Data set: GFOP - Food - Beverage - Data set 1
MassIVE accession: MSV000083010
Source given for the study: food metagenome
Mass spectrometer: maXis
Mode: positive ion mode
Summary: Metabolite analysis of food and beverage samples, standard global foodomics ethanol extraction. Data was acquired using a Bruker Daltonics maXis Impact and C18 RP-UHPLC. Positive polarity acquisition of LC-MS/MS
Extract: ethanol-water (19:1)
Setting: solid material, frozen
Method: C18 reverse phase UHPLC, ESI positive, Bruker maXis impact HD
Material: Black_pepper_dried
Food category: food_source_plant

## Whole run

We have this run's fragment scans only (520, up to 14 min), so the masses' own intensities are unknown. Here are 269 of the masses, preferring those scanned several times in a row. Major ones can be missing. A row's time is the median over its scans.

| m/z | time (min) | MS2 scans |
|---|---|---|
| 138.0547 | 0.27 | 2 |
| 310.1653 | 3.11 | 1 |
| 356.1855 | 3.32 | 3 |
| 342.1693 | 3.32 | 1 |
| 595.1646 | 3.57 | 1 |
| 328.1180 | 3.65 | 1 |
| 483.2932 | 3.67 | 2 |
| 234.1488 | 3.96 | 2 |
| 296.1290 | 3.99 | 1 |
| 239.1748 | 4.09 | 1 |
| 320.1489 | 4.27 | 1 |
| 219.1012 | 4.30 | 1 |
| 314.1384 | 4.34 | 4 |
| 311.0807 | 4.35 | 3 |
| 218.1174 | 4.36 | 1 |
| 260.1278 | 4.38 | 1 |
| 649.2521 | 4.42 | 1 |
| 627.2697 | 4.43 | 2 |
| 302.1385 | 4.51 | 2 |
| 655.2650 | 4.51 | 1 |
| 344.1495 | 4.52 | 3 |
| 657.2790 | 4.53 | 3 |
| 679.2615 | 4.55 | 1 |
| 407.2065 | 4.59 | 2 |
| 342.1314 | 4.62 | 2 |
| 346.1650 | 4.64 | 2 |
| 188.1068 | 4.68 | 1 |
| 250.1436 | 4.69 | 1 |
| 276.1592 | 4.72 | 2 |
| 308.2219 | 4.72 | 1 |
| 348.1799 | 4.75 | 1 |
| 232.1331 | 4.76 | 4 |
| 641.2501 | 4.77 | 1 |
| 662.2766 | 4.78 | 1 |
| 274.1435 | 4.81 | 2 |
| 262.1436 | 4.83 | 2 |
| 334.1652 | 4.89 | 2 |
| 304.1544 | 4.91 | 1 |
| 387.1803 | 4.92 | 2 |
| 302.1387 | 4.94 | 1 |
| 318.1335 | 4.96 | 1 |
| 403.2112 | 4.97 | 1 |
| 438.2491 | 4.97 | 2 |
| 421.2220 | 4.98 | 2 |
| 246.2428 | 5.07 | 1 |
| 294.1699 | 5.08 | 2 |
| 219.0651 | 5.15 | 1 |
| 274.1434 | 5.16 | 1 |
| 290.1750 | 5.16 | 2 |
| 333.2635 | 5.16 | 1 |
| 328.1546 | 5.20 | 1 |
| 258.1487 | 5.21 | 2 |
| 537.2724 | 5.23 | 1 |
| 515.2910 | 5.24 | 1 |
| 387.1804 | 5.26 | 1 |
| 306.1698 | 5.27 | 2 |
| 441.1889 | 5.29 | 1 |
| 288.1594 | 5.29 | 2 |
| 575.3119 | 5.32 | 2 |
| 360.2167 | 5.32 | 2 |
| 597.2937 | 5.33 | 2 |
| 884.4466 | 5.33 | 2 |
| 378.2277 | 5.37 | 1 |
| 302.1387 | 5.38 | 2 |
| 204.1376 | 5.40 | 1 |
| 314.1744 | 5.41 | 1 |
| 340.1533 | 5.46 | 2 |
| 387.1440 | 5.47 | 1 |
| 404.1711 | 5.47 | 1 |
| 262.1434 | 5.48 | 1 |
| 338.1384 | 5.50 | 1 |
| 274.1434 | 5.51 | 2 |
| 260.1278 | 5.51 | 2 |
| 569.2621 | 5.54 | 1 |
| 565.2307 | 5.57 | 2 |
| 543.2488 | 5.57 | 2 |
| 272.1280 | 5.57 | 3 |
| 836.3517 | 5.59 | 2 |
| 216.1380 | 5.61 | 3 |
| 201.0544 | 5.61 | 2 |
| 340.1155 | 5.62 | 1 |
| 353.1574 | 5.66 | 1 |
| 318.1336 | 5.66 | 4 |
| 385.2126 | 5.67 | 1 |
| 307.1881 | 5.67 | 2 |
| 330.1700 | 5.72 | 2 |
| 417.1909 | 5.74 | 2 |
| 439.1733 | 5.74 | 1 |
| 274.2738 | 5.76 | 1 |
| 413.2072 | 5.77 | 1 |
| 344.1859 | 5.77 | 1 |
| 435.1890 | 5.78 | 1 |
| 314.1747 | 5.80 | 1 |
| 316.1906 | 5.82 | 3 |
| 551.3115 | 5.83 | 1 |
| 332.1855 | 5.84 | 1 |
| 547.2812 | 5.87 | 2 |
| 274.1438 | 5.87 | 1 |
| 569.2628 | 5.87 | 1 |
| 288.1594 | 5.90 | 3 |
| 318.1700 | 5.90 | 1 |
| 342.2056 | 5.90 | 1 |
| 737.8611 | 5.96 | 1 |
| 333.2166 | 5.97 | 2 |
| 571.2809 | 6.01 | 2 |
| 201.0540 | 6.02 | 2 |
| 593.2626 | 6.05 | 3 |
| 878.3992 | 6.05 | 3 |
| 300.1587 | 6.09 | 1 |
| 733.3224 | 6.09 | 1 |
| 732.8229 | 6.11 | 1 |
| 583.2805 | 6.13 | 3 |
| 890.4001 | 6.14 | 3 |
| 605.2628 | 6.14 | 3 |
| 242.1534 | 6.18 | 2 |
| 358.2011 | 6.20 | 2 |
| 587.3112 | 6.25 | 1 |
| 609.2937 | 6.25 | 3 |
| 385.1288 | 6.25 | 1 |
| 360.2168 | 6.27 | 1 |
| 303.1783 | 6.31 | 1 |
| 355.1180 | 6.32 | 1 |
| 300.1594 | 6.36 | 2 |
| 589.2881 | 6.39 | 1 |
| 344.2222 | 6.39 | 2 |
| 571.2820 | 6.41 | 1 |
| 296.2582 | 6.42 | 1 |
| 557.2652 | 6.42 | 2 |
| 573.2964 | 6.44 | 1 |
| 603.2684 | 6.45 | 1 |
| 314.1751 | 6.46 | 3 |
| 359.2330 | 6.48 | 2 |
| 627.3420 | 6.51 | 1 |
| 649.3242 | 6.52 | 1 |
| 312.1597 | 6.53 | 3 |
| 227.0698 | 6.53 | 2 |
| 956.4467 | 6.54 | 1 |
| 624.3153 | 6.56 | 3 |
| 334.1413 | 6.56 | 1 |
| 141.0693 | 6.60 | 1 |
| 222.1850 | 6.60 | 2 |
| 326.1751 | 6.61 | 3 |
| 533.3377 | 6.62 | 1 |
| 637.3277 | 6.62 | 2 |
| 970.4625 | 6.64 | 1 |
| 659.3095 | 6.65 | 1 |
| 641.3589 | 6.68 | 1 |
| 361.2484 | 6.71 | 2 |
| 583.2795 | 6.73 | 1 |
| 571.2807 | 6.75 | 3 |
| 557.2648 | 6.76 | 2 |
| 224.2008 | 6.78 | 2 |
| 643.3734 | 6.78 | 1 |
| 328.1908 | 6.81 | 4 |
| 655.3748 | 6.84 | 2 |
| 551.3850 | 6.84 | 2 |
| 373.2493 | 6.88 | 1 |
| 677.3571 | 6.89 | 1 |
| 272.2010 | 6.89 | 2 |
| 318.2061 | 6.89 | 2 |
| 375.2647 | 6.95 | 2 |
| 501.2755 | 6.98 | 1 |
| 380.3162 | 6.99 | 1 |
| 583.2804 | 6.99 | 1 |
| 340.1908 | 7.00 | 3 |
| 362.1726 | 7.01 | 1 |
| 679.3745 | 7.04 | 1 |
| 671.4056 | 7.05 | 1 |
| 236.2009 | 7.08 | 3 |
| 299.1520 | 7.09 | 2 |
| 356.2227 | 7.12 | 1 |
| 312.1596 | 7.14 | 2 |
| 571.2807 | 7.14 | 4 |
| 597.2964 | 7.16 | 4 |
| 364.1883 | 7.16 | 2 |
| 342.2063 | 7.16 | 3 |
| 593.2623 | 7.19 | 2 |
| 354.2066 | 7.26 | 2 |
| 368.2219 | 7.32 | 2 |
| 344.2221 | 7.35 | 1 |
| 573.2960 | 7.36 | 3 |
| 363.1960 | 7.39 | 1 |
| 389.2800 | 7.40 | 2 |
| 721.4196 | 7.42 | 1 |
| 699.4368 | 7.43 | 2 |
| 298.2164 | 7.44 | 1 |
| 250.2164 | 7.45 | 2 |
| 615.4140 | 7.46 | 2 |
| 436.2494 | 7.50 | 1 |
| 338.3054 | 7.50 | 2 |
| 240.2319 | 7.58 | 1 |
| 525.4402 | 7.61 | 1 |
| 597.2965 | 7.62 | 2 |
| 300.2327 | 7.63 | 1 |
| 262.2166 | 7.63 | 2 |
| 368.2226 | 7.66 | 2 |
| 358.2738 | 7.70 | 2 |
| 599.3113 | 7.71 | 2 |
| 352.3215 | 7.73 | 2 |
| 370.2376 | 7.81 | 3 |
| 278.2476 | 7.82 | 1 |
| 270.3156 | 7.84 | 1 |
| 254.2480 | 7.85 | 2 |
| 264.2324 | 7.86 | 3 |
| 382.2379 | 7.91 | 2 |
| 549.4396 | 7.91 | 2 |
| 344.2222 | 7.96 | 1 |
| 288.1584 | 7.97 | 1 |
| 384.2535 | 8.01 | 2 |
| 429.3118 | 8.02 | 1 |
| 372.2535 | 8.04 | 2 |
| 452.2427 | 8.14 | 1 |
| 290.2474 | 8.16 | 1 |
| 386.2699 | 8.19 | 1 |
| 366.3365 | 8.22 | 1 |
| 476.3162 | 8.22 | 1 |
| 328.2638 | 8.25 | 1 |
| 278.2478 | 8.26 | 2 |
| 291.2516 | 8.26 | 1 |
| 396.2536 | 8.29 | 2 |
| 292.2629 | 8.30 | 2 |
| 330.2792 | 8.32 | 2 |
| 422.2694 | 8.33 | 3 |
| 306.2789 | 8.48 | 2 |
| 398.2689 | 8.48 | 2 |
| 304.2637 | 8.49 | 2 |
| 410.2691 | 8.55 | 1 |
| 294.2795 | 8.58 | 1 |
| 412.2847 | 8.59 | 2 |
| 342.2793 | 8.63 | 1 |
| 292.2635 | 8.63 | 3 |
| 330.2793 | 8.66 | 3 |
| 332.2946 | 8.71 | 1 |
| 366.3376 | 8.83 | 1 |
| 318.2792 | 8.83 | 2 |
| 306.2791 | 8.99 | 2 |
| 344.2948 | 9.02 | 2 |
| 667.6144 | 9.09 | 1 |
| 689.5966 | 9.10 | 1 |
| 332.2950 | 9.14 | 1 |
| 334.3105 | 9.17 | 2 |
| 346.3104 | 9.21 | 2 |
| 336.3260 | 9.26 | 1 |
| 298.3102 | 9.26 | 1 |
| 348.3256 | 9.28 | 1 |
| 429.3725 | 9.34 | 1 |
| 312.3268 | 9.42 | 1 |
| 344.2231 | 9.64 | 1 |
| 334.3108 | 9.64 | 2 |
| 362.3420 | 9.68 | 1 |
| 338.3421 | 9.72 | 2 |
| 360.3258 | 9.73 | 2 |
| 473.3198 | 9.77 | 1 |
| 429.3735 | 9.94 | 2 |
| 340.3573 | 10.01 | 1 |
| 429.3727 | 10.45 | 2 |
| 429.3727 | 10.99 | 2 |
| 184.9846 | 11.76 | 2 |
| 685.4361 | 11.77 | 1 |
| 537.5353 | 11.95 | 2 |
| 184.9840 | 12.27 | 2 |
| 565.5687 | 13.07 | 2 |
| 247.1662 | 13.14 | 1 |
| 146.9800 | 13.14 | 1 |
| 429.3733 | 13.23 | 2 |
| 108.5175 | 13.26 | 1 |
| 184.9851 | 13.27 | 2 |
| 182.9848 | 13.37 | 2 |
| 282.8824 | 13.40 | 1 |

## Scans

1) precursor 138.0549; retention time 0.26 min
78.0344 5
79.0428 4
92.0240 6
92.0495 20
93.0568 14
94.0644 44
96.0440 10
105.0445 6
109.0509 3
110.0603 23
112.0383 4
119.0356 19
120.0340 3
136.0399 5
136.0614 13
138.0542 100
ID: Tentative: Trigonelline (C7H7NO2, [M+H]+), c1c(C(=O)[O-])ccc[n+]1C, or a close isomer.
Annotated peaks:
  138.0542 C7H8NO2+ (precursor)
  110.0603 C6H8NO+ (CO lost)
  96.0440 C5H6NO+ (C2H2O lost)
  94.0644 C6H8N+ (CO2 lost)
  93.0568 C6H7N+•
  92.0495 C6H6N+ (CH2O2 lost)
  78.0344 C5H4N+ (C2H4O2 lost)

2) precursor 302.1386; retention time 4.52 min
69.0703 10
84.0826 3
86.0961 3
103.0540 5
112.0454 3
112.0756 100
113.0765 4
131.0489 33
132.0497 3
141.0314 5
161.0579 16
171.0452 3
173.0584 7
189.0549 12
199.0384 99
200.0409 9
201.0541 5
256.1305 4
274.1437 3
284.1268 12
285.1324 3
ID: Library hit: O=C(C1OC1C=Cc1ccc2c(c1)OCO2)N1CCCCC1; C17H19NO4; [M+H]+.
Annotated peaks:
  284.1268 C17H18NO3+ (H2O lost)
  274.1437 C16H20NO3+ (CO lost)
  201.0541 C12H9O3+ (C5H11NO lost)
  199.0384 C12H7O3+ (C5H13NO lost)
  189.0549 C11H9O3+ (piece *C1OC1C=Cc1ccc2c(c1)OCO2)
  173.0584 C11H9O2+ (C6H11NO2 lost)
  131.0489 C9H7O+ (C8H13NO3 lost)
  112.0756 C6H10NO+ (piece *C(=O)N1CCCCC1)
  103.0540 C8H7+ (C9H13NO4 lost)
  86.0961 C5H12N+ (piece *N1CCCCC1)

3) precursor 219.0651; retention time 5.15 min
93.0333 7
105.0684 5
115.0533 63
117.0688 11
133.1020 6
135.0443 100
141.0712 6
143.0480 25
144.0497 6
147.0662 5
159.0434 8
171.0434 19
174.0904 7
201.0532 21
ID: Tentatively Piperic Acid, O=C(O)C=CC=Cc1ccc2c(c1)OCO2 (C12H10O4, [M+H]+). Estimated probability 0.51. Likely class: Benzodioxoles.
Annotated peaks:
  201.0532 C12H9O3+ (H2O lost)
  171.0434 C11H7O2+ (CH4O2 lost)
  159.0434 C10H7O2+ (C2H4O2 lost)
  143.0480 C10H7O+ (C2H4O3 lost)
  117.0688 C9H9+ (C3H2O4 lost)
  115.0533 C9H7+ (C3H4O4 lost)
  93.0333 C6H5O+ (C6H6O3 lost)
Chance of each structure for C12H10O4 [M+H]+:
  Piperic Acid, O=C(O)C=CC=Cc1ccc2c(c1)OCO2: 51%
  4-(1,3-benzodioxol-5-ylmethylidene)oxolan-2-one, O=C1CC(=Cc2ccc3c(c2)OCO3)CO1: 6%
  O=C(O)C=C1CCc2cc3c(cc21)OCO3: 6%
  not listed: 37%

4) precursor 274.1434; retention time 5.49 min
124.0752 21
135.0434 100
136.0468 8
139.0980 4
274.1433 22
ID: [M+H]+ of C16H19NO3, probably Piperamide-C5:1, O=C(C=CCCc1ccc2c(c1)OCO2)N1CCCC1. Estimated probability 0.71. Likely class: Benzodioxoles.
Annotated peaks:
  274.1433 C16H20NO3+ (precursor)
  124.0752 C7H10NO+ (piece *C=CC(=O)N1CCCC1)
Chance of each structure for C16H19NO3 [M+H]+:
  Piperamide-C5:1, O=C(C=CCCc1ccc2c(c1)OCO2)N1CCCC1: 71%
  not listed: 29%

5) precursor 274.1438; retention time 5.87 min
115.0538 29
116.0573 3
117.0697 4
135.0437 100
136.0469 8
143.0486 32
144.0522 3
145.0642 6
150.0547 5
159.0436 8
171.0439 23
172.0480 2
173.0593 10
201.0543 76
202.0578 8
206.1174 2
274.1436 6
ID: [M+H]+, C16H19NO3, CC(C)CNC(=O)C=CC=Cc1ccc2c(c1)OCO2, Piperlonguminine [level 2].
Annotated peaks:
  274.1436 C16H20NO3+ (precursor)
  206.1174 C12H16NO2+ (C4H4O lost)
  201.0543 C12H9O3+ (piece *C(=O)C=CC=Cc1ccc2c(c1)OCO2)
  173.0593 C11H9O2+ (piece *C=CC=Cc1ccc2c(c1)OCO2)
  171.0439 C11H7O2+ (C5H13NO lost)
  159.0436 C10H7O2+ (C6H13NO lost)
  150.0547 C8H8NO2+ (C8H12O lost)
  145.0642 C10H9O+ (C6H11NO2 lost)
  143.0486 C10H7O+ (C6H13NO2 lost)
  117.0697 C9H9+ (C7H11NO3 lost)
  115.0538 C9H7+ (C7H13NO3 lost)

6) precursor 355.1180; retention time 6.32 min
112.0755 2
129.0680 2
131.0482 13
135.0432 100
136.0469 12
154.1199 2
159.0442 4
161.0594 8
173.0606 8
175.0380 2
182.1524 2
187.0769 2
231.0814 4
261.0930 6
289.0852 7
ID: [M+H]+ of C20H18O6, probably Hinokinin, O=C1OCC(Cc2ccc3c(c2)OCO3)C1Cc1ccc2c(c1)OCO2. Estimated probability 0.78. Likely class: Furanoid lignans.
Annotated peaks:
  289.0852 C19H13O3+
  161.0594 C10H9O2+ (C10H10O4 lost)
  131.0482 C9H7O+
Chance of each structure for C20H18O6 [M+H]+:
  Hinokinin, O=C1OCC(Cc2ccc3c(c2)OCO3)C1Cc1ccc2c(c1)OCO2: 78%
  not listed: 22%

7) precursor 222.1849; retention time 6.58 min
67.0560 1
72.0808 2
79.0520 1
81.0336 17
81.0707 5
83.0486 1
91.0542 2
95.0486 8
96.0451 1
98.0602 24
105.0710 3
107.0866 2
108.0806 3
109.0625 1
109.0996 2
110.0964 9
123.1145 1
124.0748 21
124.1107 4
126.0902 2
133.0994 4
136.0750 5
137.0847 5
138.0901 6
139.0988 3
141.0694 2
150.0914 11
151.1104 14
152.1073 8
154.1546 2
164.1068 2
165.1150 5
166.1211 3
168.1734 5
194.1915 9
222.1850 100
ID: Probably FA 10:2 amide of pyrrolidine, C14H23NO, as [M+H]+. Estimated probability 0.82.
Annotated peaks:
  222.1850 C14H24NO+ (precursor)
  168.1734 C11H22N+ (C3H2O lost)
  165.1150 C10H15NO+•
  164.1068 C10H14NO+ (C4H10 lost)
  152.1073 C9H14NO+ (C5H10 lost)
  151.1104 C10H15O+ (C4H9N lost)
  150.0914 C9H12NO+ (C5H12 lost)
  138.0901 C8H12NO+ (C6H12 lost)
  136.0750 C8H10NO+ (C6H14 lost)
  126.0902 C7H12NO+ (C7H12 lost)
  124.0748 C7H10NO+ (C7H14 lost)
  110.0964 C7H12N+ (C7H12O lost)
  108.0806 C7H10N+ (C7H14O lost)
  98.0602 C5H8NO+ (C9H16 lost)
  96.0451 C5H6NO+ (C9H18 lost)
  95.0486 C6H7O+ (C8H17N lost)
  91.0542 C7H7+ (C7H17NO lost)
  83.0486 C5H7O+ (C9H17N lost)
  81.0336 C5H5O+ (C9H19N lost)
  72.0808 C4H10N+ (C10H14O lost)

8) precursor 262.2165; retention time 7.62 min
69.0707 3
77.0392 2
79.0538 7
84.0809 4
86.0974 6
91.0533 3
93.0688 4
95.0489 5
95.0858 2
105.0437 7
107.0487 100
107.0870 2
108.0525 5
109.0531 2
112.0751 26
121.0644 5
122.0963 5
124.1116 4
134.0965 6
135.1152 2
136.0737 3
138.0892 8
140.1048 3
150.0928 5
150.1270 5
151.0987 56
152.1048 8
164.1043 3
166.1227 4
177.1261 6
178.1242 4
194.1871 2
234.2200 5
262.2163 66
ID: A weak lead: FA 12:3 amide of piperidine, C17H27NO, [M+H]+. Estimated probability 0.82.
Annotated peaks:
  262.2163 C17H28NO+ (precursor)
  177.1261 C12H17O+ (C5H11N lost)
  151.0987 C9H13NO+•
  150.1270 C10H16N+ (C7H12O lost)
  134.0965 C9H12N+ (C8H16O lost)
  124.1116 C8H14N+ (C9H14O lost)
  122.0963 C8H12N+ (C9H16O lost)
  121.0644 C8H9O+ (C9H19N lost)
  112.0751 C6H10NO+ (C11H18 lost)
  107.0487 C7H7O+ (C10H21N lost)
  95.0489 C6H7O+ (C11H21N lost)
  84.0809 C5H10N+ (C12H18O lost)
  79.0538 C6H7+ (C11H21NO lost)

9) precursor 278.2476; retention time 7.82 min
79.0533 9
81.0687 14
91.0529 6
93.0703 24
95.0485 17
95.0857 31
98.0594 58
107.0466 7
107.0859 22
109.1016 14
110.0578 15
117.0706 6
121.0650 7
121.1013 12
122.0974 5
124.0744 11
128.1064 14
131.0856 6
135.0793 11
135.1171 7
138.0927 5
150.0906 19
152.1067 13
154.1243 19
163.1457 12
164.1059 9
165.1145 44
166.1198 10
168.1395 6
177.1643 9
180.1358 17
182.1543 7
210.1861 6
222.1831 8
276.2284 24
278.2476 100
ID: A weak lead: FA 14:3 amide of isobutylamine, C18H31NO, [M+H]+. Estimated probability 0.60.
Annotated peaks:
  278.2476 C18H32NO+ (precursor)
  182.1543 C11H20NO+ (C7H12 lost)
  177.1643 C13H21+ (C5H11NO lost)
  165.1145 C10H15NO+•
  164.1059 C10H14NO+ (C8H18 lost)
  152.1067 C9H14NO+ (C9H18 lost)
  150.0906 C9H12NO+ (C9H20 lost)
  135.1171 C10H15+ (C8H17NO lost)
  135.0793 C9H11O+ (C9H21N lost)
  131.0856 C10H11+
  128.1064 C7H14NO+ (C11H18 lost)
  121.1013 C9H13+ (C9H19NO lost)
  121.0650 C8H9O+ (C10H23N lost)
  109.1016 C8H13+ (C10H19NO lost)
  107.0859 C8H11+ (C10H21NO lost)
  98.0594 C5H8NO+ (C13H24 lost)
  95.0857 C7H11+ (C11H21NO lost)
  95.0485 C6H7O+ (C12H25N lost)
  93.0703 C7H9+ (C11H23NO lost)
  81.0687 C6H9+ (C12H23NO lost)
  79.0533 C6H7+ (C12H25NO lost)

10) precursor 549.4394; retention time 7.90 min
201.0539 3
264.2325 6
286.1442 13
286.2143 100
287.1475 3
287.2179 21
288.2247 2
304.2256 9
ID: A weak lead: FA 12:2 amide of piperidine, C17H29NO, [2M+Na]+. This ion alone may not settle the call. Estimated probability 0.69.
Annotated peaks:
  304.2256 C19H30NO2+
  286.2143 C17H29NNaO+
  264.2325 C17H30NO+

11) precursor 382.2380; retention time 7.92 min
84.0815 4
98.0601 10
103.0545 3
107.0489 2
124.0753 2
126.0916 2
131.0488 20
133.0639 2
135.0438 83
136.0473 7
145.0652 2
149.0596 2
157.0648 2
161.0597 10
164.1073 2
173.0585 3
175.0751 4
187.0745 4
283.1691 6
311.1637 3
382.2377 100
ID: Tentatively O=C(C=CC=CCCCCCCC=Cc1ccc2c(c1)OCO2)N1CCCC1 or a related isomer (C24H31NO3, [M+H]+). Estimated probability 0.60.
Annotated peaks:
  382.2377 C24H32NO3+ (precursor)
  283.1691 C19H23O2+ (C5H9NO lost)
  187.0745 C12H11O2+ (C12H21NO lost)
  175.0751 C11H11O2+
  161.0597 C10H9O2+
  131.0488 C9H7O+
  98.0601 C5H8NO+
  84.0815 C5H10N+

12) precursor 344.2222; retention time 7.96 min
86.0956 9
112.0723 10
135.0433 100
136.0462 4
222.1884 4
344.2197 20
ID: [M+H]+, C21H29NO3, O=C(CCCCCCC=Cc1ccc2c(c1)OCO2)N1CCCCC1, Piperolein B [level 2].
Annotated peaks:
  344.2197 C21H30NO3+ (precursor)
  86.0956 C5H12N+ (piece *N1CCCCC1)

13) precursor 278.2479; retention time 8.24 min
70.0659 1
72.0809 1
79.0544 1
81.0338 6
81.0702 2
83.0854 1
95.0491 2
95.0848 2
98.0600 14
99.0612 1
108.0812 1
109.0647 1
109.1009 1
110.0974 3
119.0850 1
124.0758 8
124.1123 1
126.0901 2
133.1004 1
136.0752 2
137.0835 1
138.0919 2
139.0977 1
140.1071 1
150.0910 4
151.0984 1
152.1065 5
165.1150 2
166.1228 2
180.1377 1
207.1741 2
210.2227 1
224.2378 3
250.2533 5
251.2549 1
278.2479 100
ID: A weak lead: FA 14:2 amide of pyrrolidine, C18H31NO, [M+H]+. Estimated probability 0.57.
Annotated peaks:
  278.2479 C18H32NO+ (precursor)
  250.2533 C17H32N+ (CO lost)
  207.1741 C14H23O+ (C4H9N lost)
  180.1377 C11H18NO+ (C7H14 lost)
  166.1228 C10H16NO+ (C8H16 lost)
  165.1150 C10H15NO+•
  152.1065 C9H14NO+ (C9H18 lost)
  150.0910 C9H12NO+ (C9H20 lost)
  140.1071 C8H14NO+ (C10H18 lost)
  138.0919 C8H12NO+ (C10H20 lost)
  137.0835 C8H11NO+•
  136.0752 C8H10NO+ (C10H22 lost)
  133.1004 C10H13+ (C8H19NO lost)
  126.0901 C7H12NO+ (C11H20 lost)
  124.1123 C8H14N+ (C10H18O lost)
  124.0758 C7H10NO+ (C11H22 lost)
  119.0850 C9H11+ (C9H21NO lost)
  109.1009 C8H13+ (C10H19NO lost)
  109.0647 C7H9O+ (C11H23N lost)
  108.0812 C7H10N+ (C11H22O lost)
  98.0600 C5H8NO+ (C13H24 lost)
  95.0848 C7H11+ (C11H21NO lost)
  95.0491 C6H7O+ (C12H25N lost)
  83.0854 C6H11+ (C12H21NO lost)
  81.0702 C6H9+ (C12H23NO lost)
  81.0338 C5H5O+ (C13H27N lost)
  79.0544 C6H7+ (C12H25NO lost)
  72.0809 C4H10N+
  70.0659 C4H8N+

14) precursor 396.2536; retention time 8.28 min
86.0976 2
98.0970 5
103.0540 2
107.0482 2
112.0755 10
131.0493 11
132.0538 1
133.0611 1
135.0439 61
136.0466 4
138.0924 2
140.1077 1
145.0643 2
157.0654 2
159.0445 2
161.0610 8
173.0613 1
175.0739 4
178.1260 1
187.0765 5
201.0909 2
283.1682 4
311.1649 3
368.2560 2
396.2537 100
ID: Piperchabamide c, C25H33NO3, [M+H]+, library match (level 2). SMILES O=C(C=CC=CCCCCCCC=Cc1ccc2c(c1)OCO2)N1CCCCC1 Chain isomers are possible.
Annotated peaks:
  396.2537 C25H34NO3+ (precursor)
  368.2560 C24H34NO2+ (CO lost)
  283.1682 C19H23O2+ (C6H11NO lost)
  159.0445 C10H7O2+
  145.0643 C10H9O+
  131.0493 C9H7O+
  112.0755 C6H10NO+
  107.0482 C7H7O+
  103.0540 C8H7+
  98.0970 C6H12N+

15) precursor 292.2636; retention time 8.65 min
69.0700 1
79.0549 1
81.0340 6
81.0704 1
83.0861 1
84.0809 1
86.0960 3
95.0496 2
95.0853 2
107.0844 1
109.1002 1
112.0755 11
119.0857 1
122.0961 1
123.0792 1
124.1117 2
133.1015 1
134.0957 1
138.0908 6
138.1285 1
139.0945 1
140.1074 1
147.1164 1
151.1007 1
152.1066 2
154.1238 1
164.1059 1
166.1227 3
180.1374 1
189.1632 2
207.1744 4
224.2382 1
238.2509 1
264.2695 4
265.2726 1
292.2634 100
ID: Probably FA 14:2 amide of piperidine, C19H33NO, as [M+H]+. Estimated probability 0.72.
Annotated peaks:
  292.2634 C19H34NO+ (precursor)
  207.1744 C14H23O+ (C5H11N lost)
  189.1632 C14H21+ (C5H13NO lost)
  180.1374 C11H18NO+ (C8H16 lost)
  166.1227 C10H16NO+ (C9H18 lost)
  164.1059 C10H14NO+ (C9H20 lost)
  152.1066 C9H14NO+ (C10H20 lost)
  147.1164 C11H15+ (C8H19NO lost)
  140.1074 C8H14NO+ (C11H20 lost)
  138.0908 C8H12NO+ (C11H22 lost)
  134.0957 C9H12N+ (C10H22O lost)
  133.1015 C10H13+ (C9H21NO lost)
  124.1117 C8H14N+ (C11H20O lost)
  123.0792 C8H11O+ (C11H23N lost)
  122.0961 C8H12N+ (C11H22O lost)
  119.0857 C9H11+ (C10H23NO lost)
  112.0755 C6H10NO+ (C13H24 lost)
  109.1002 C8H13+ (C11H21NO lost)
  107.0844 C8H11+ (C11H23NO lost)
  95.0853 C7H11+ (C12H23NO lost)
  95.0496 C6H7O+ (C13H27N lost)
  86.0960 C5H12N+
  84.0809 C5H10N+
  83.0861 C6H11+
  81.0704 C6H9+
  81.0340 C5H5O+
  79.0549 C6H7+
  69.0700 C5H9+

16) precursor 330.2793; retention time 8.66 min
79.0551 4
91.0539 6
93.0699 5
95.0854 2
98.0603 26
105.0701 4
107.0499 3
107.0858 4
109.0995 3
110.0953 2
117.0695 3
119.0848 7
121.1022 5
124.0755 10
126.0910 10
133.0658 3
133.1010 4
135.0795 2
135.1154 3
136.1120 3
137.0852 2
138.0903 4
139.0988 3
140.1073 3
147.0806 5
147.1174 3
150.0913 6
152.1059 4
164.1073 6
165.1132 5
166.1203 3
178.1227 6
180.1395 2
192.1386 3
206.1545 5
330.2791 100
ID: A weak lead: FA 18:4 amide of pyrrolidine, C22H35NO, [M+H]+. Estimated probability 0.80.
Annotated peaks:
  330.2791 C22H36NO+ (precursor)
  192.1386 C12H18NO+ (C10H18 lost)
  178.1227 C11H16NO+ (C11H20 lost)
  164.1073 C10H14NO+ (C12H22 lost)
  152.1059 C9H14NO+ (C13H22 lost)
  150.0913 C9H12NO+ (C13H24 lost)
  147.1174 C11H15+ (C11H21NO lost)
  147.0806 C10H11O+ (C12H25N lost)
  140.1073 C8H14NO+ (C14H22 lost)
  138.0903 C8H12NO+ (C14H24 lost)
  136.1120 C9H14N+ (C13H22O lost)
  135.0795 C9H11O+ (C13H25N lost)
  133.1010 C10H13+ (C12H23NO lost)
  126.0910 C7H12NO+
  124.0755 C7H10NO+
  119.0848 C9H11+
  117.0695 C9H9+
  110.0953 C7H12N+
  107.0858 C8H11+
  105.0701 C8H9+
  98.0603 C5H8NO+
  95.0854 C7H11+
  93.0699 C7H9+
  91.0539 C7H7+

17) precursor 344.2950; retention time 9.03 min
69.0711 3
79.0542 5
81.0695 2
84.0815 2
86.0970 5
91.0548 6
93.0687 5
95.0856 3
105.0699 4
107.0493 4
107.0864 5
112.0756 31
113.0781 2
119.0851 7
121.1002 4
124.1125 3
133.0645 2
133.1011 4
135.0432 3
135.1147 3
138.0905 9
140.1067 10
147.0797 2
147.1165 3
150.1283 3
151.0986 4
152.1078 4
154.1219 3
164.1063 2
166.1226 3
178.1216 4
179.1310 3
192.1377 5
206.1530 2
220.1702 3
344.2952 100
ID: A weak lead: FA 18:4 amide of piperidine, C23H37NO, [M+H]+. Estimated probability 0.66.
Annotated peaks:
  344.2952 C23H38NO+ (precursor)
  206.1530 C13H20NO+ (C10H18 lost)
  192.1377 C12H18NO+ (C11H20 lost)
  178.1216 C11H16NO+ (C12H22 lost)
  166.1226 C10H16NO+ (C13H22 lost)
  164.1063 C10H14NO+ (C13H24 lost)
  154.1219 C9H16NO+ (C14H22 lost)
  151.0986 C9H13NO+•
  150.1283 C10H16N+ (C13H22O lost)
  147.1165 C11H15+ (C12H23NO lost)
  147.0797 C10H11O+ (C13H27N lost)
  140.1067 C8H14NO+
  138.0905 C8H12NO+
  133.1011 C10H13+
  133.0645 C9H9O+
  124.1125 C8H14N+
  121.1002 C9H13+
  119.0851 C9H11+
  112.0756 C6H10NO+
  107.0493 C7H7O+
  105.0699 C8H9+
  95.0856 C7H11+
  93.0687 C7H9+
  91.0548 C7H7+
  86.0970 C5H12N+
  84.0815 C5H10N+
  81.0695 C6H9+
  79.0542 C6H7+

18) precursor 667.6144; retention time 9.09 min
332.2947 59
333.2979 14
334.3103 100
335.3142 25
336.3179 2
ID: A weak lead: FA 18:3 amide of isobutylamine, C22H39NO, [2M+H]+. This ion alone may not settle the call. Estimated probability 0.51.
Annotated peaks:
  334.3103 C22H40NO+
  332.2947 C22H38NO+

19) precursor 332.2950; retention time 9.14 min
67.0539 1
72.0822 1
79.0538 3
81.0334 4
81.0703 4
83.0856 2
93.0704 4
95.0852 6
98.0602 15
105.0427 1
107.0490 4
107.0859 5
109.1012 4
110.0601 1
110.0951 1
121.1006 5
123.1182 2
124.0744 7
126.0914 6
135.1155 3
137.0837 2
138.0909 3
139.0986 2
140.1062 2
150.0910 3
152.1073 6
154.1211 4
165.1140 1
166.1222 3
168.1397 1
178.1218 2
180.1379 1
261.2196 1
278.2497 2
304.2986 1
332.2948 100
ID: Probably FA 18:3 amide of pyrrolidine, C22H37NO, as [M+H]+. Estimated probability 0.73.
Annotated peaks:
  332.2948 C22H38NO+ (precursor)
  304.2986 C21H38N+ (CO lost)
  261.2196 C18H29O+ (C4H9N lost)
  180.1379 C11H18NO+ (C11H20 lost)
  178.1218 C11H16NO+ (C11H22 lost)
  166.1222 C10H16NO+ (C12H22 lost)
  152.1073 C9H14NO+ (C13H24 lost)
  150.0910 C9H12NO+ (C13H26 lost)
  140.1062 C8H14NO+ (C14H24 lost)
  138.0909 C8H12NO+ (C14H26 lost)
  137.0837 C8H11NO+•
  126.0914 C7H12NO+
  124.0744 C7H10NO+
  121.1006 C9H13+
  110.0601 C6H8NO+
  109.1012 C8H13+
  107.0859 C8H11+
  107.0490 C7H7O+
  98.0602 C5H8NO+
  95.0852 C7H11+
  93.0704 C7H9+
  83.0856 C6H11+
  81.0703 C6H9+
  81.0334 C5H5O+
  79.0538 C6H7+
  67.0539 C5H7+

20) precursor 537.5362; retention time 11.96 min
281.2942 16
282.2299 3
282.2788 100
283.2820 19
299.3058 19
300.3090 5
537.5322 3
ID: Tentatively N-[2-(hexadecanoylamino)ethyl]hexadecanamide, CCCCCCCCCCCCCCCC(=O)NCCNC(=O)CCCCCCCCCCCCCCC or a related isomer (C34H68N2O2, [M+H]+). Estimated probability 0.68.
Annotated peaks:
  537.5322 C34H69N2O2+ (precursor)
  299.3058 C18H39N2O+
  282.2788 C18H36NO+
  281.2942 C18H37N2+

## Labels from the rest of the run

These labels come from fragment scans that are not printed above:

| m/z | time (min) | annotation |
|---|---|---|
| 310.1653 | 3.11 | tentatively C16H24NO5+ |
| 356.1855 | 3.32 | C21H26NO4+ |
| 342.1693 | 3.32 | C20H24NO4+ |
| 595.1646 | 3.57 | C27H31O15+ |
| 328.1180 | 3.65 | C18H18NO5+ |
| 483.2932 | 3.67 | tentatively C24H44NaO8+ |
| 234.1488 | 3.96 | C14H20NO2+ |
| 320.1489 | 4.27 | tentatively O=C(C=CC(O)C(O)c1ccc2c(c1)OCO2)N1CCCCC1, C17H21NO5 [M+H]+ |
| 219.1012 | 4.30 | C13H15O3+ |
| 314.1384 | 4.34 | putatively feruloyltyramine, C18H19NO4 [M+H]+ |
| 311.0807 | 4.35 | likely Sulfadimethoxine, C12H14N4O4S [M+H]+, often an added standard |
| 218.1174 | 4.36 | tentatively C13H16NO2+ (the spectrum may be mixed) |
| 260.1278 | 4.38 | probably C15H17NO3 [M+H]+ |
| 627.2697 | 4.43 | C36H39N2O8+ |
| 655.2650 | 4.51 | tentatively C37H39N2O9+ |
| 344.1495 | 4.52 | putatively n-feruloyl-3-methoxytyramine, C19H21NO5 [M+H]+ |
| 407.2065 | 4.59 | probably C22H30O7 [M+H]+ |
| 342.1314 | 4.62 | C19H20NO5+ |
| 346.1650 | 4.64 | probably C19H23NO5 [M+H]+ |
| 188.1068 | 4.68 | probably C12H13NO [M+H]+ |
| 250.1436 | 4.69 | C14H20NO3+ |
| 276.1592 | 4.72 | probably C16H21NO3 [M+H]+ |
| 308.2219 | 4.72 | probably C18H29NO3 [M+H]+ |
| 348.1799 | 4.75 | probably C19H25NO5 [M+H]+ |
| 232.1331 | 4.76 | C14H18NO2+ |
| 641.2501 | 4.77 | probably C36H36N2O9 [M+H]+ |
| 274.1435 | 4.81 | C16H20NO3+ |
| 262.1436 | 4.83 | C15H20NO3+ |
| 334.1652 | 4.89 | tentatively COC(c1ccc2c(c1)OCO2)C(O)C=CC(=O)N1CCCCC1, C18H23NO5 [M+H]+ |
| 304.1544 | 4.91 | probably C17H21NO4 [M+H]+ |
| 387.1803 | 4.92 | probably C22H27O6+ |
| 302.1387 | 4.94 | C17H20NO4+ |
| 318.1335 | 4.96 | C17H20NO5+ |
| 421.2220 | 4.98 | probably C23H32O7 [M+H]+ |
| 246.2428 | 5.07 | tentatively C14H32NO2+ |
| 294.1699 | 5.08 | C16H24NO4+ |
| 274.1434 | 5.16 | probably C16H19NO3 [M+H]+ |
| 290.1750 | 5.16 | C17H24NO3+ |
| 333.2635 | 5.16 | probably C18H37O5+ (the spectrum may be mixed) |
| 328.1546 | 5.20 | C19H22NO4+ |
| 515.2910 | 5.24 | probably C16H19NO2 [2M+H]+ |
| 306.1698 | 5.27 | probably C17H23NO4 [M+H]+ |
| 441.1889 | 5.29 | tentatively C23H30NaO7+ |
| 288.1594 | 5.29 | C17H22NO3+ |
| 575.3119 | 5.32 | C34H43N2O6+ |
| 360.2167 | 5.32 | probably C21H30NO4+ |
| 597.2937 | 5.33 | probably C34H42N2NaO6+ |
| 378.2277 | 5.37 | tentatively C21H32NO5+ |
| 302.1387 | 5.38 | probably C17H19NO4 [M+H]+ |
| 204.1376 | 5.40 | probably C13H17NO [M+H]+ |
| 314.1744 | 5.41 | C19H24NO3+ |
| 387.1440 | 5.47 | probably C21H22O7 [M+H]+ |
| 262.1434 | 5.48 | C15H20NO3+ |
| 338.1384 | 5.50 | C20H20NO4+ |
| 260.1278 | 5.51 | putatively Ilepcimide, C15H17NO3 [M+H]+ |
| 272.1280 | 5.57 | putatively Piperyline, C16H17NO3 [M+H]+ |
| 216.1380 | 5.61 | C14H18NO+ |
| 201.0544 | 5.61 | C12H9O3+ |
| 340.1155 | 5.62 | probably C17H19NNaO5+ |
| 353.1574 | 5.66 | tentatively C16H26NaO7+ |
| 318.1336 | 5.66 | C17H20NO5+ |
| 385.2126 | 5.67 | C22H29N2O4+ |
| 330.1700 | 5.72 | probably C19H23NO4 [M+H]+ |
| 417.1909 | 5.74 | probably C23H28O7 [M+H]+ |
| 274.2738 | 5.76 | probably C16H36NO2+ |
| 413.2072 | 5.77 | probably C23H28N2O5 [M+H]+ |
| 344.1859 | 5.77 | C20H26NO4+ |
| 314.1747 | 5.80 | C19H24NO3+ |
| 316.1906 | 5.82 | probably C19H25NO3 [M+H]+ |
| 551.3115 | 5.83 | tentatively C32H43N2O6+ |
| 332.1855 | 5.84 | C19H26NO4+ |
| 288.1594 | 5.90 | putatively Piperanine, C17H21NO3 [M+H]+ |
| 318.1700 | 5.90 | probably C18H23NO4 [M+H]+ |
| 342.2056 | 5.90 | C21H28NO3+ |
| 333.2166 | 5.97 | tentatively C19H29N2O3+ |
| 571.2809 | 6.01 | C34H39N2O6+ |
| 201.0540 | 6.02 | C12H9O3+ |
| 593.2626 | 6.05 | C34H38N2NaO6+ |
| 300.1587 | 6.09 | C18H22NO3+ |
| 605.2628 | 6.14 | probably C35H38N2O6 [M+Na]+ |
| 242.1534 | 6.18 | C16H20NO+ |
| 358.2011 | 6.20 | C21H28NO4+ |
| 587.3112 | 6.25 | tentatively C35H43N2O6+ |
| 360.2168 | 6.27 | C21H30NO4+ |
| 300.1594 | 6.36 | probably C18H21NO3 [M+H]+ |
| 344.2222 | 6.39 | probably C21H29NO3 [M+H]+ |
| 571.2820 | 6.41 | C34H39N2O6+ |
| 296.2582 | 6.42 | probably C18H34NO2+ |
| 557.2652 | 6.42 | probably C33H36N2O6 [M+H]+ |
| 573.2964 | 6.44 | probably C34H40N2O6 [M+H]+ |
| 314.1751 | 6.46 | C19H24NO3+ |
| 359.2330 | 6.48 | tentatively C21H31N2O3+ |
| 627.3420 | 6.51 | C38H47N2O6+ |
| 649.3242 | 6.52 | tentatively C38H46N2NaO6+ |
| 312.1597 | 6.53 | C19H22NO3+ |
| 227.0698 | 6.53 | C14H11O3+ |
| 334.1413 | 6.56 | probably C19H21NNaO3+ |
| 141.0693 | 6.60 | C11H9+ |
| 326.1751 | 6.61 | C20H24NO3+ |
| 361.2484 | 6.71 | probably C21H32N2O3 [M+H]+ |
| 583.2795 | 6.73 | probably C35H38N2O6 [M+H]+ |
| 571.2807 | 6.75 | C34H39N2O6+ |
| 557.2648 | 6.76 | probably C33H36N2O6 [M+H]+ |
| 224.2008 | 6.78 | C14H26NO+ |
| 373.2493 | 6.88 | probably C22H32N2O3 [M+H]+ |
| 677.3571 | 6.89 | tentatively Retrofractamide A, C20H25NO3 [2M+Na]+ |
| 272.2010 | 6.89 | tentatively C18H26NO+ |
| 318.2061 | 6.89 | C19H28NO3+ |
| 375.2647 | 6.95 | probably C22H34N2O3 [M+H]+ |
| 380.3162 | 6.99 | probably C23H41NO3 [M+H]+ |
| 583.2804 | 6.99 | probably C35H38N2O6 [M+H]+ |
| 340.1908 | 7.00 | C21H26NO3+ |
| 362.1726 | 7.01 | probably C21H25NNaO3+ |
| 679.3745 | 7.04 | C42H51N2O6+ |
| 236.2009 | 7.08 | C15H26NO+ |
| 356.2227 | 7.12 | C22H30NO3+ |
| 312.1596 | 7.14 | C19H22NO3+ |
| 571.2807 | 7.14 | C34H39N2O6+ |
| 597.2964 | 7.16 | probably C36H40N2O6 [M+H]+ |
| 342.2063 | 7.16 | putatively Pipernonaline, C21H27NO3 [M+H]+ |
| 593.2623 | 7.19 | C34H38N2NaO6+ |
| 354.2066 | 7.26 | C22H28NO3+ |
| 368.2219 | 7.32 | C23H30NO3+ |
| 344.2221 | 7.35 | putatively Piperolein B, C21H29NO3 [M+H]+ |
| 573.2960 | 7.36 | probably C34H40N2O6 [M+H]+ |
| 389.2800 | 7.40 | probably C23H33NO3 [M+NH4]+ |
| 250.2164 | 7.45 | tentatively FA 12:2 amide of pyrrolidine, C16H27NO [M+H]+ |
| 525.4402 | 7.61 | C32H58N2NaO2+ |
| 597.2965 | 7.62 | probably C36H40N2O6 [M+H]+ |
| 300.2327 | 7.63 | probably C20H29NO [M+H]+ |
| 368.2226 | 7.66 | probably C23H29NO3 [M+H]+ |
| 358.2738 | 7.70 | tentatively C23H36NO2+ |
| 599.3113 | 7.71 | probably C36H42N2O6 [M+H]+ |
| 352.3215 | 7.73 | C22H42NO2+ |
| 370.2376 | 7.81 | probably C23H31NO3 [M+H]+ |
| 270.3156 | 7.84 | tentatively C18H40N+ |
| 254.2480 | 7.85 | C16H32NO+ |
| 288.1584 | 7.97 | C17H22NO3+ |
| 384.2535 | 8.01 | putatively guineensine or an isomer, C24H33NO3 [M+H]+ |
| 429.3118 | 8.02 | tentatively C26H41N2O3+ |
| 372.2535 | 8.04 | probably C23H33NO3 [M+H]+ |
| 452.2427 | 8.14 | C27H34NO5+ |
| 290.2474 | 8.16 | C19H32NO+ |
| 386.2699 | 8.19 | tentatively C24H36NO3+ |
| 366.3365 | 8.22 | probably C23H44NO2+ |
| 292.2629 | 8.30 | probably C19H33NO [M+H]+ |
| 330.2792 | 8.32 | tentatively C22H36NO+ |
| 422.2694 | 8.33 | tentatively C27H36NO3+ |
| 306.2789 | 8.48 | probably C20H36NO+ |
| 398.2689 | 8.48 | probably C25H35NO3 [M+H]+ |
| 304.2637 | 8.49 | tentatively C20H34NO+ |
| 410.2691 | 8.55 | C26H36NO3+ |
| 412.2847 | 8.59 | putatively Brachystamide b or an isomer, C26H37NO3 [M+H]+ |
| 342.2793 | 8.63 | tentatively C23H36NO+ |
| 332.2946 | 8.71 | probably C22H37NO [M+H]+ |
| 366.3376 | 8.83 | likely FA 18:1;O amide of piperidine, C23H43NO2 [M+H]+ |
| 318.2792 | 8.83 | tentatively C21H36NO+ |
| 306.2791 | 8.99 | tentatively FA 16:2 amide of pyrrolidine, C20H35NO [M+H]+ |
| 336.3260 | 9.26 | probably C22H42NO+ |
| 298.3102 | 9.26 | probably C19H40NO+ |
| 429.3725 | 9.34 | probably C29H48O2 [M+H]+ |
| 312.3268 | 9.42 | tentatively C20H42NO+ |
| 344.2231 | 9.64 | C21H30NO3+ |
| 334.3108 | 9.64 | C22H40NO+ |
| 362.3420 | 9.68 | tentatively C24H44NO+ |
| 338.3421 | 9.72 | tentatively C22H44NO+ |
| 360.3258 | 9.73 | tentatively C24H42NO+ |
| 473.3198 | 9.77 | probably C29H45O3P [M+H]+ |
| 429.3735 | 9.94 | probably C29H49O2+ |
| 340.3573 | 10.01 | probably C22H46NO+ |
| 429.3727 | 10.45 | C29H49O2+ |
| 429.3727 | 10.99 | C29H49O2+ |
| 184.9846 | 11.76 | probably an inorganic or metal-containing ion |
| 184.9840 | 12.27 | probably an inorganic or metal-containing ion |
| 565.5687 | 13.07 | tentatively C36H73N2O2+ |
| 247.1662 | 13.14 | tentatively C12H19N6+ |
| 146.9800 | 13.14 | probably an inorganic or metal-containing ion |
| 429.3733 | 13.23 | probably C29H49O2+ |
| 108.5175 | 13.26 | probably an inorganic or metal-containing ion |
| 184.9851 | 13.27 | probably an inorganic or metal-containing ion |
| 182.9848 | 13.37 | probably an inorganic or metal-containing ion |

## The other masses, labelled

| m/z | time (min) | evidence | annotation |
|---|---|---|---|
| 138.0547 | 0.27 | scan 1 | tentatively Trigonelline or an isomer, C7H7NO2 [M+H]+ |
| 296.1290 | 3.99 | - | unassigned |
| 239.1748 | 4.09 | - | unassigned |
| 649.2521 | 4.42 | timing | probably [2M+Na]+ of the molecule that gives 314.1384 (putatively feruloyltyramine) |
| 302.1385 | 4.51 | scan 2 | putatively O=C(C1OC1C=Cc1ccc2c(c1)OCO2)N1CCCCC1, C17H19NO4 [M+H]+ |
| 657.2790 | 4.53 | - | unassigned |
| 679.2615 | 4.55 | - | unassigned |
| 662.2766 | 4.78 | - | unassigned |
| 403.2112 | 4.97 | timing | probably [M+H-H2O]+ of the molecule that gives 421.2220 (C23H32O7) |
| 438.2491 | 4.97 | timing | probably [M+NH4]+ of the molecule that gives 421.2220 (C23H32O7) |
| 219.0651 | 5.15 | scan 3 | tentatively Piperic Acid, C12H10O4 [M+H]+ |
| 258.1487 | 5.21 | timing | probably [M+H]+ of the molecule that gives 515.2910 (C16H19NO2) |
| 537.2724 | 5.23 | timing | probably [2M+Na]+ of the molecule that gives 515.2910 (C16H19NO2) |
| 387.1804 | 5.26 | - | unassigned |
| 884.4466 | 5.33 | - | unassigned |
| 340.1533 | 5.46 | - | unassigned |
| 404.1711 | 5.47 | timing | probably [M+NH4]+ of the molecule that gives 387.1440 (C21H22O7) |
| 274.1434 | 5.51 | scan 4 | likely Piperamide-C5:1, C16H19NO3 [M+H]+ |
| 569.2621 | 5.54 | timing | probably [2M+Na]+ of the molecule that gives 274.1434 (likely Piperamide-C5:1) |
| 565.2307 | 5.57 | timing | probably [2M+Na]+ of the molecule that gives 272.1280 (putatively Piperyline) |
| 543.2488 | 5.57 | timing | probably [2M+H]+ of the molecule that gives 272.1280 (putatively Piperyline) |
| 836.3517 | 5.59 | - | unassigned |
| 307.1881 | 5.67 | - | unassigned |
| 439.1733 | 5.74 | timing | probably [M+Na]+ of the molecule that gives 417.1909 (C23H28O7) |
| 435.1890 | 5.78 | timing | probably [M+Na]+ of the molecule that gives 413.2072 (C23H28N2O5) |
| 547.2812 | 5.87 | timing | probably [2M+H]+ of the molecule that gives 274.1438 (putatively Piperlonguminine) |
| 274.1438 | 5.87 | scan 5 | putatively Piperlonguminine, C16H19NO3 [M+H]+ |
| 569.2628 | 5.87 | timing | probably [2M+Na]+ of the molecule that gives 274.1438 (putatively Piperlonguminine) |
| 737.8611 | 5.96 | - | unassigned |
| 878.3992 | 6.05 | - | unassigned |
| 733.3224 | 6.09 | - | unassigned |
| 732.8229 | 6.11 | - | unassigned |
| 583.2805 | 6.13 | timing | probably [M+H]+ of the molecule that gives 605.2628 (C35H38N2O6) |
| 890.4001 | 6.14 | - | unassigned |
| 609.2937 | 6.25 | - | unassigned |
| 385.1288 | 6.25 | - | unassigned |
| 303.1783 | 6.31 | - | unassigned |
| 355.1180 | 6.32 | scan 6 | likely Hinokinin, C20H18O6 [M+H]+ |
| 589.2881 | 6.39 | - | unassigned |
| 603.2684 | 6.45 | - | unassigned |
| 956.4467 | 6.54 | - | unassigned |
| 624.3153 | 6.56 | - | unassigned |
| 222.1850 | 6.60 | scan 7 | likely FA 10:2 amide of pyrrolidine, C14H23NO [M+H]+ |
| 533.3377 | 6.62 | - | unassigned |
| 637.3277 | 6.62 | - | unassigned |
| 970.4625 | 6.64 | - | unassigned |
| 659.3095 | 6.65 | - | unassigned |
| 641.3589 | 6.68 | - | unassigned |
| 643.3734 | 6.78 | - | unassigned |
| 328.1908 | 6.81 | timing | probably [M+H]+ of the molecule that gives 677.3571 (tentatively Retrofractamide A) |
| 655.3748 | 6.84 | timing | probably [2M+H]+ of the molecule that gives 677.3571 (tentatively Retrofractamide A) |
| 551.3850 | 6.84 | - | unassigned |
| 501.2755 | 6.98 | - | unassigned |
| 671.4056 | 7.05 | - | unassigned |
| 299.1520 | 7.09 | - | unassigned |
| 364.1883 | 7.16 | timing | probably [M+Na]+ of the molecule that gives 342.2063 (putatively Pipernonaline) |
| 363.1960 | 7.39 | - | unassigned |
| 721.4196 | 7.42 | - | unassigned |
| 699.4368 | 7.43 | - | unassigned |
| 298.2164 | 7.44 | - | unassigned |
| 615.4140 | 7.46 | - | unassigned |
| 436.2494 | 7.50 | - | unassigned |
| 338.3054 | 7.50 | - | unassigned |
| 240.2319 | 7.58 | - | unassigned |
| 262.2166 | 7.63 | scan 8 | tentatively FA 12:3 amide of piperidine, C17H27NO [M+H]+ |
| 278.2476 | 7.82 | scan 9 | tentatively FA 14:3 amide of isobutylamine, C18H31NO [M+H]+ |
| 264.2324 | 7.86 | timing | probably [M+H]+ of the molecule that gives 549.4396 (tentatively FA 12:2 amide of piperidine) |
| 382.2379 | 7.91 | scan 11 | tentatively O=C(C=CC=CCCCCCCC=Cc1ccc2c(c1)OCO2)N1CCCC1 or an isomer, C24H31NO3 [M+H]+ |
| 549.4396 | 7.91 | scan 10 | tentatively FA 12:2 amide of piperidine, C17H29NO [2M+Na]+ |
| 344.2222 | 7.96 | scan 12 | putatively Piperolein B, C21H29NO3 [M+H]+ |
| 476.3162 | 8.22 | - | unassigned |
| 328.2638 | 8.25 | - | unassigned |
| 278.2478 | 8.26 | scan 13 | tentatively FA 14:2 amide of pyrrolidine, C18H31NO [M+H]+ |
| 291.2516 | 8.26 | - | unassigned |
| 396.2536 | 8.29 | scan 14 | putatively Piperchabamide c or an isomer, C25H33NO3 [M+H]+ |
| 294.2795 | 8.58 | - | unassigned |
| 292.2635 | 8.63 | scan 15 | likely FA 14:2 amide of piperidine, C19H33NO [M+H]+ |
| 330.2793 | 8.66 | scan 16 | tentatively FA 18:4 amide of pyrrolidine, C22H35NO [M+H]+ |
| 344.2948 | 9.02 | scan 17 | tentatively FA 18:4 amide of piperidine, C23H37NO [M+H]+ |
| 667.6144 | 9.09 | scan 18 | tentatively FA 18:3 amide of isobutylamine, C22H39NO [2M+H]+ |
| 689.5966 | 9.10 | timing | probably [2M+Na]+ of the molecule that gives 667.6144 (tentatively FA 18:3 amide of isobutylamine) |
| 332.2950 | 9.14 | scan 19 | likely FA 18:3 amide of pyrrolidine, C22H37NO [M+H]+ |
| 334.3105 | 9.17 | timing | probably [M+H]+ of the molecule that gives 667.6144 (tentatively FA 18:3 amide of isobutylamine) |
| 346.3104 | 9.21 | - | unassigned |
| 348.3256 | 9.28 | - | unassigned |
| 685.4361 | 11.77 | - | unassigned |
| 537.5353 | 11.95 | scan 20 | tentatively N-[2-(hexadecanoylamino)ethyl]hexadecanamide or an isomer, C34H68N2O2 [M+H]+, usually a lab contaminant |
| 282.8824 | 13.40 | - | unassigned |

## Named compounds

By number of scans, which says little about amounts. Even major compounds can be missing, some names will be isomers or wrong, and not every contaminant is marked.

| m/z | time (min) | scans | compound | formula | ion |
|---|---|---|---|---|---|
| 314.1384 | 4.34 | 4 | putatively feruloyltyramine | C18H19NO4 | [M+H]+ |
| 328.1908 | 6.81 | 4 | tentatively Retrofractamide A | C20H25NO3 | probably [M+H]+ |
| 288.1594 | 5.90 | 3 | putatively Piperanine | C17H21NO3 | [M+H]+ |
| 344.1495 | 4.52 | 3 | putatively n-feruloyl-3-methoxytyramine | C19H21NO5 | [M+H]+ |
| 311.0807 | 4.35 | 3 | likely Sulfadimethoxine, often an added standard | C12H14N4O4S | [M+H]+ |
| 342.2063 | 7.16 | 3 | putatively Pipernonaline | C21H27NO3 | [M+H]+ |
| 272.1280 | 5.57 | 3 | putatively Piperyline | C16H17NO3 | [M+H]+ |
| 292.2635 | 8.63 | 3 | likely FA 14:2 amide of piperidine | C19H33NO | [M+H]+ |
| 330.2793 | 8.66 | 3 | tentatively FA 18:4 amide of pyrrolidine | C22H35NO | [M+H]+ |
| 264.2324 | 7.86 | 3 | tentatively FA 12:2 amide of piperidine | C17H29NO | probably [M+H]+ |
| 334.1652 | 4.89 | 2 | tentatively COC(c1ccc2c(c1)OCO2)C(O)C=CC(=O)N1CCCCC1 | C18H23NO5 | [M+H]+ |
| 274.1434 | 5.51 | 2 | likely Piperamide-C5:1 | C16H19NO3 | [M+H]+ |
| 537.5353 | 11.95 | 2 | tentatively N-[2-(hexadecanoylamino)ethyl]hexadecanamide or an isomer, usually a lab contaminant | C34H68N2O2 | [M+H]+ |
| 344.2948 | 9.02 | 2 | tentatively FA 18:4 amide of piperidine | C23H37NO | [M+H]+ |
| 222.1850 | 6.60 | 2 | likely FA 10:2 amide of pyrrolidine | C14H23NO | [M+H]+ |
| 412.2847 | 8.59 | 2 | putatively Brachystamide b or an isomer | C26H37NO3 | [M+H]+ |
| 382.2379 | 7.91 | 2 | tentatively O=C(C=CC=CCCCCCCC=Cc1ccc2c(c1)OCO2)N1CCCC1 or an isomer | C24H31NO3 | [M+H]+ |
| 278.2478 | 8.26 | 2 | tentatively FA 14:2 amide of pyrrolidine | C18H31NO | [M+H]+ |
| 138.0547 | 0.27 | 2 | tentatively Trigonelline or an isomer | C7H7NO2 | [M+H]+ |
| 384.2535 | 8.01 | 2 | putatively guineensine or an isomer | C24H33NO3 | [M+H]+ |
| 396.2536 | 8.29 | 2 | putatively Piperchabamide c or an isomer | C25H33NO3 | [M+H]+ |
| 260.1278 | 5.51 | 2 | putatively Ilepcimide | C15H17NO3 | [M+H]+ |
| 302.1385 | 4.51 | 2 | putatively O=C(C1OC1C=Cc1ccc2c(c1)OCO2)N1CCCCC1 | C17H19NO4 | [M+H]+ |
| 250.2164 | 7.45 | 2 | tentatively FA 12:2 amide of pyrrolidine | C16H27NO | [M+H]+ |
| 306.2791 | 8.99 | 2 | tentatively FA 16:2 amide of pyrrolidine | C20H35NO | [M+H]+ |
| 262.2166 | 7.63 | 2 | tentatively FA 12:3 amide of piperidine | C17H27NO | [M+H]+ |
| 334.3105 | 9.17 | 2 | tentatively FA 18:3 amide of isobutylamine | C22H39NO | probably [M+H]+ |
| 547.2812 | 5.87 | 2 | putatively Piperlonguminine | C16H19NO3 | probably [2M+H]+ |
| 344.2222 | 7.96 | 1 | putatively Piperolein B | C21H29NO3 | [M+H]+ |
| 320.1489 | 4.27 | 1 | tentatively O=C(C=CC(O)C(O)c1ccc2c(c1)OCO2)N1CCCCC1 | C17H21NO5 | [M+H]+ |
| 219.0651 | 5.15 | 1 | tentatively Piperic Acid | C12H10O4 | [M+H]+ |
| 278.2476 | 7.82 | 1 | tentatively FA 14:3 amide of isobutylamine | C18H31NO | [M+H]+ |
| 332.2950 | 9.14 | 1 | likely FA 18:3 amide of pyrrolidine | C22H37NO | [M+H]+ |
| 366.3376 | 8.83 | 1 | likely FA 18:1;O amide of piperidine | C23H43NO2 | [M+H]+ |
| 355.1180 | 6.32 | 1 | likely Hinokinin | C20H18O6 | [M+H]+ |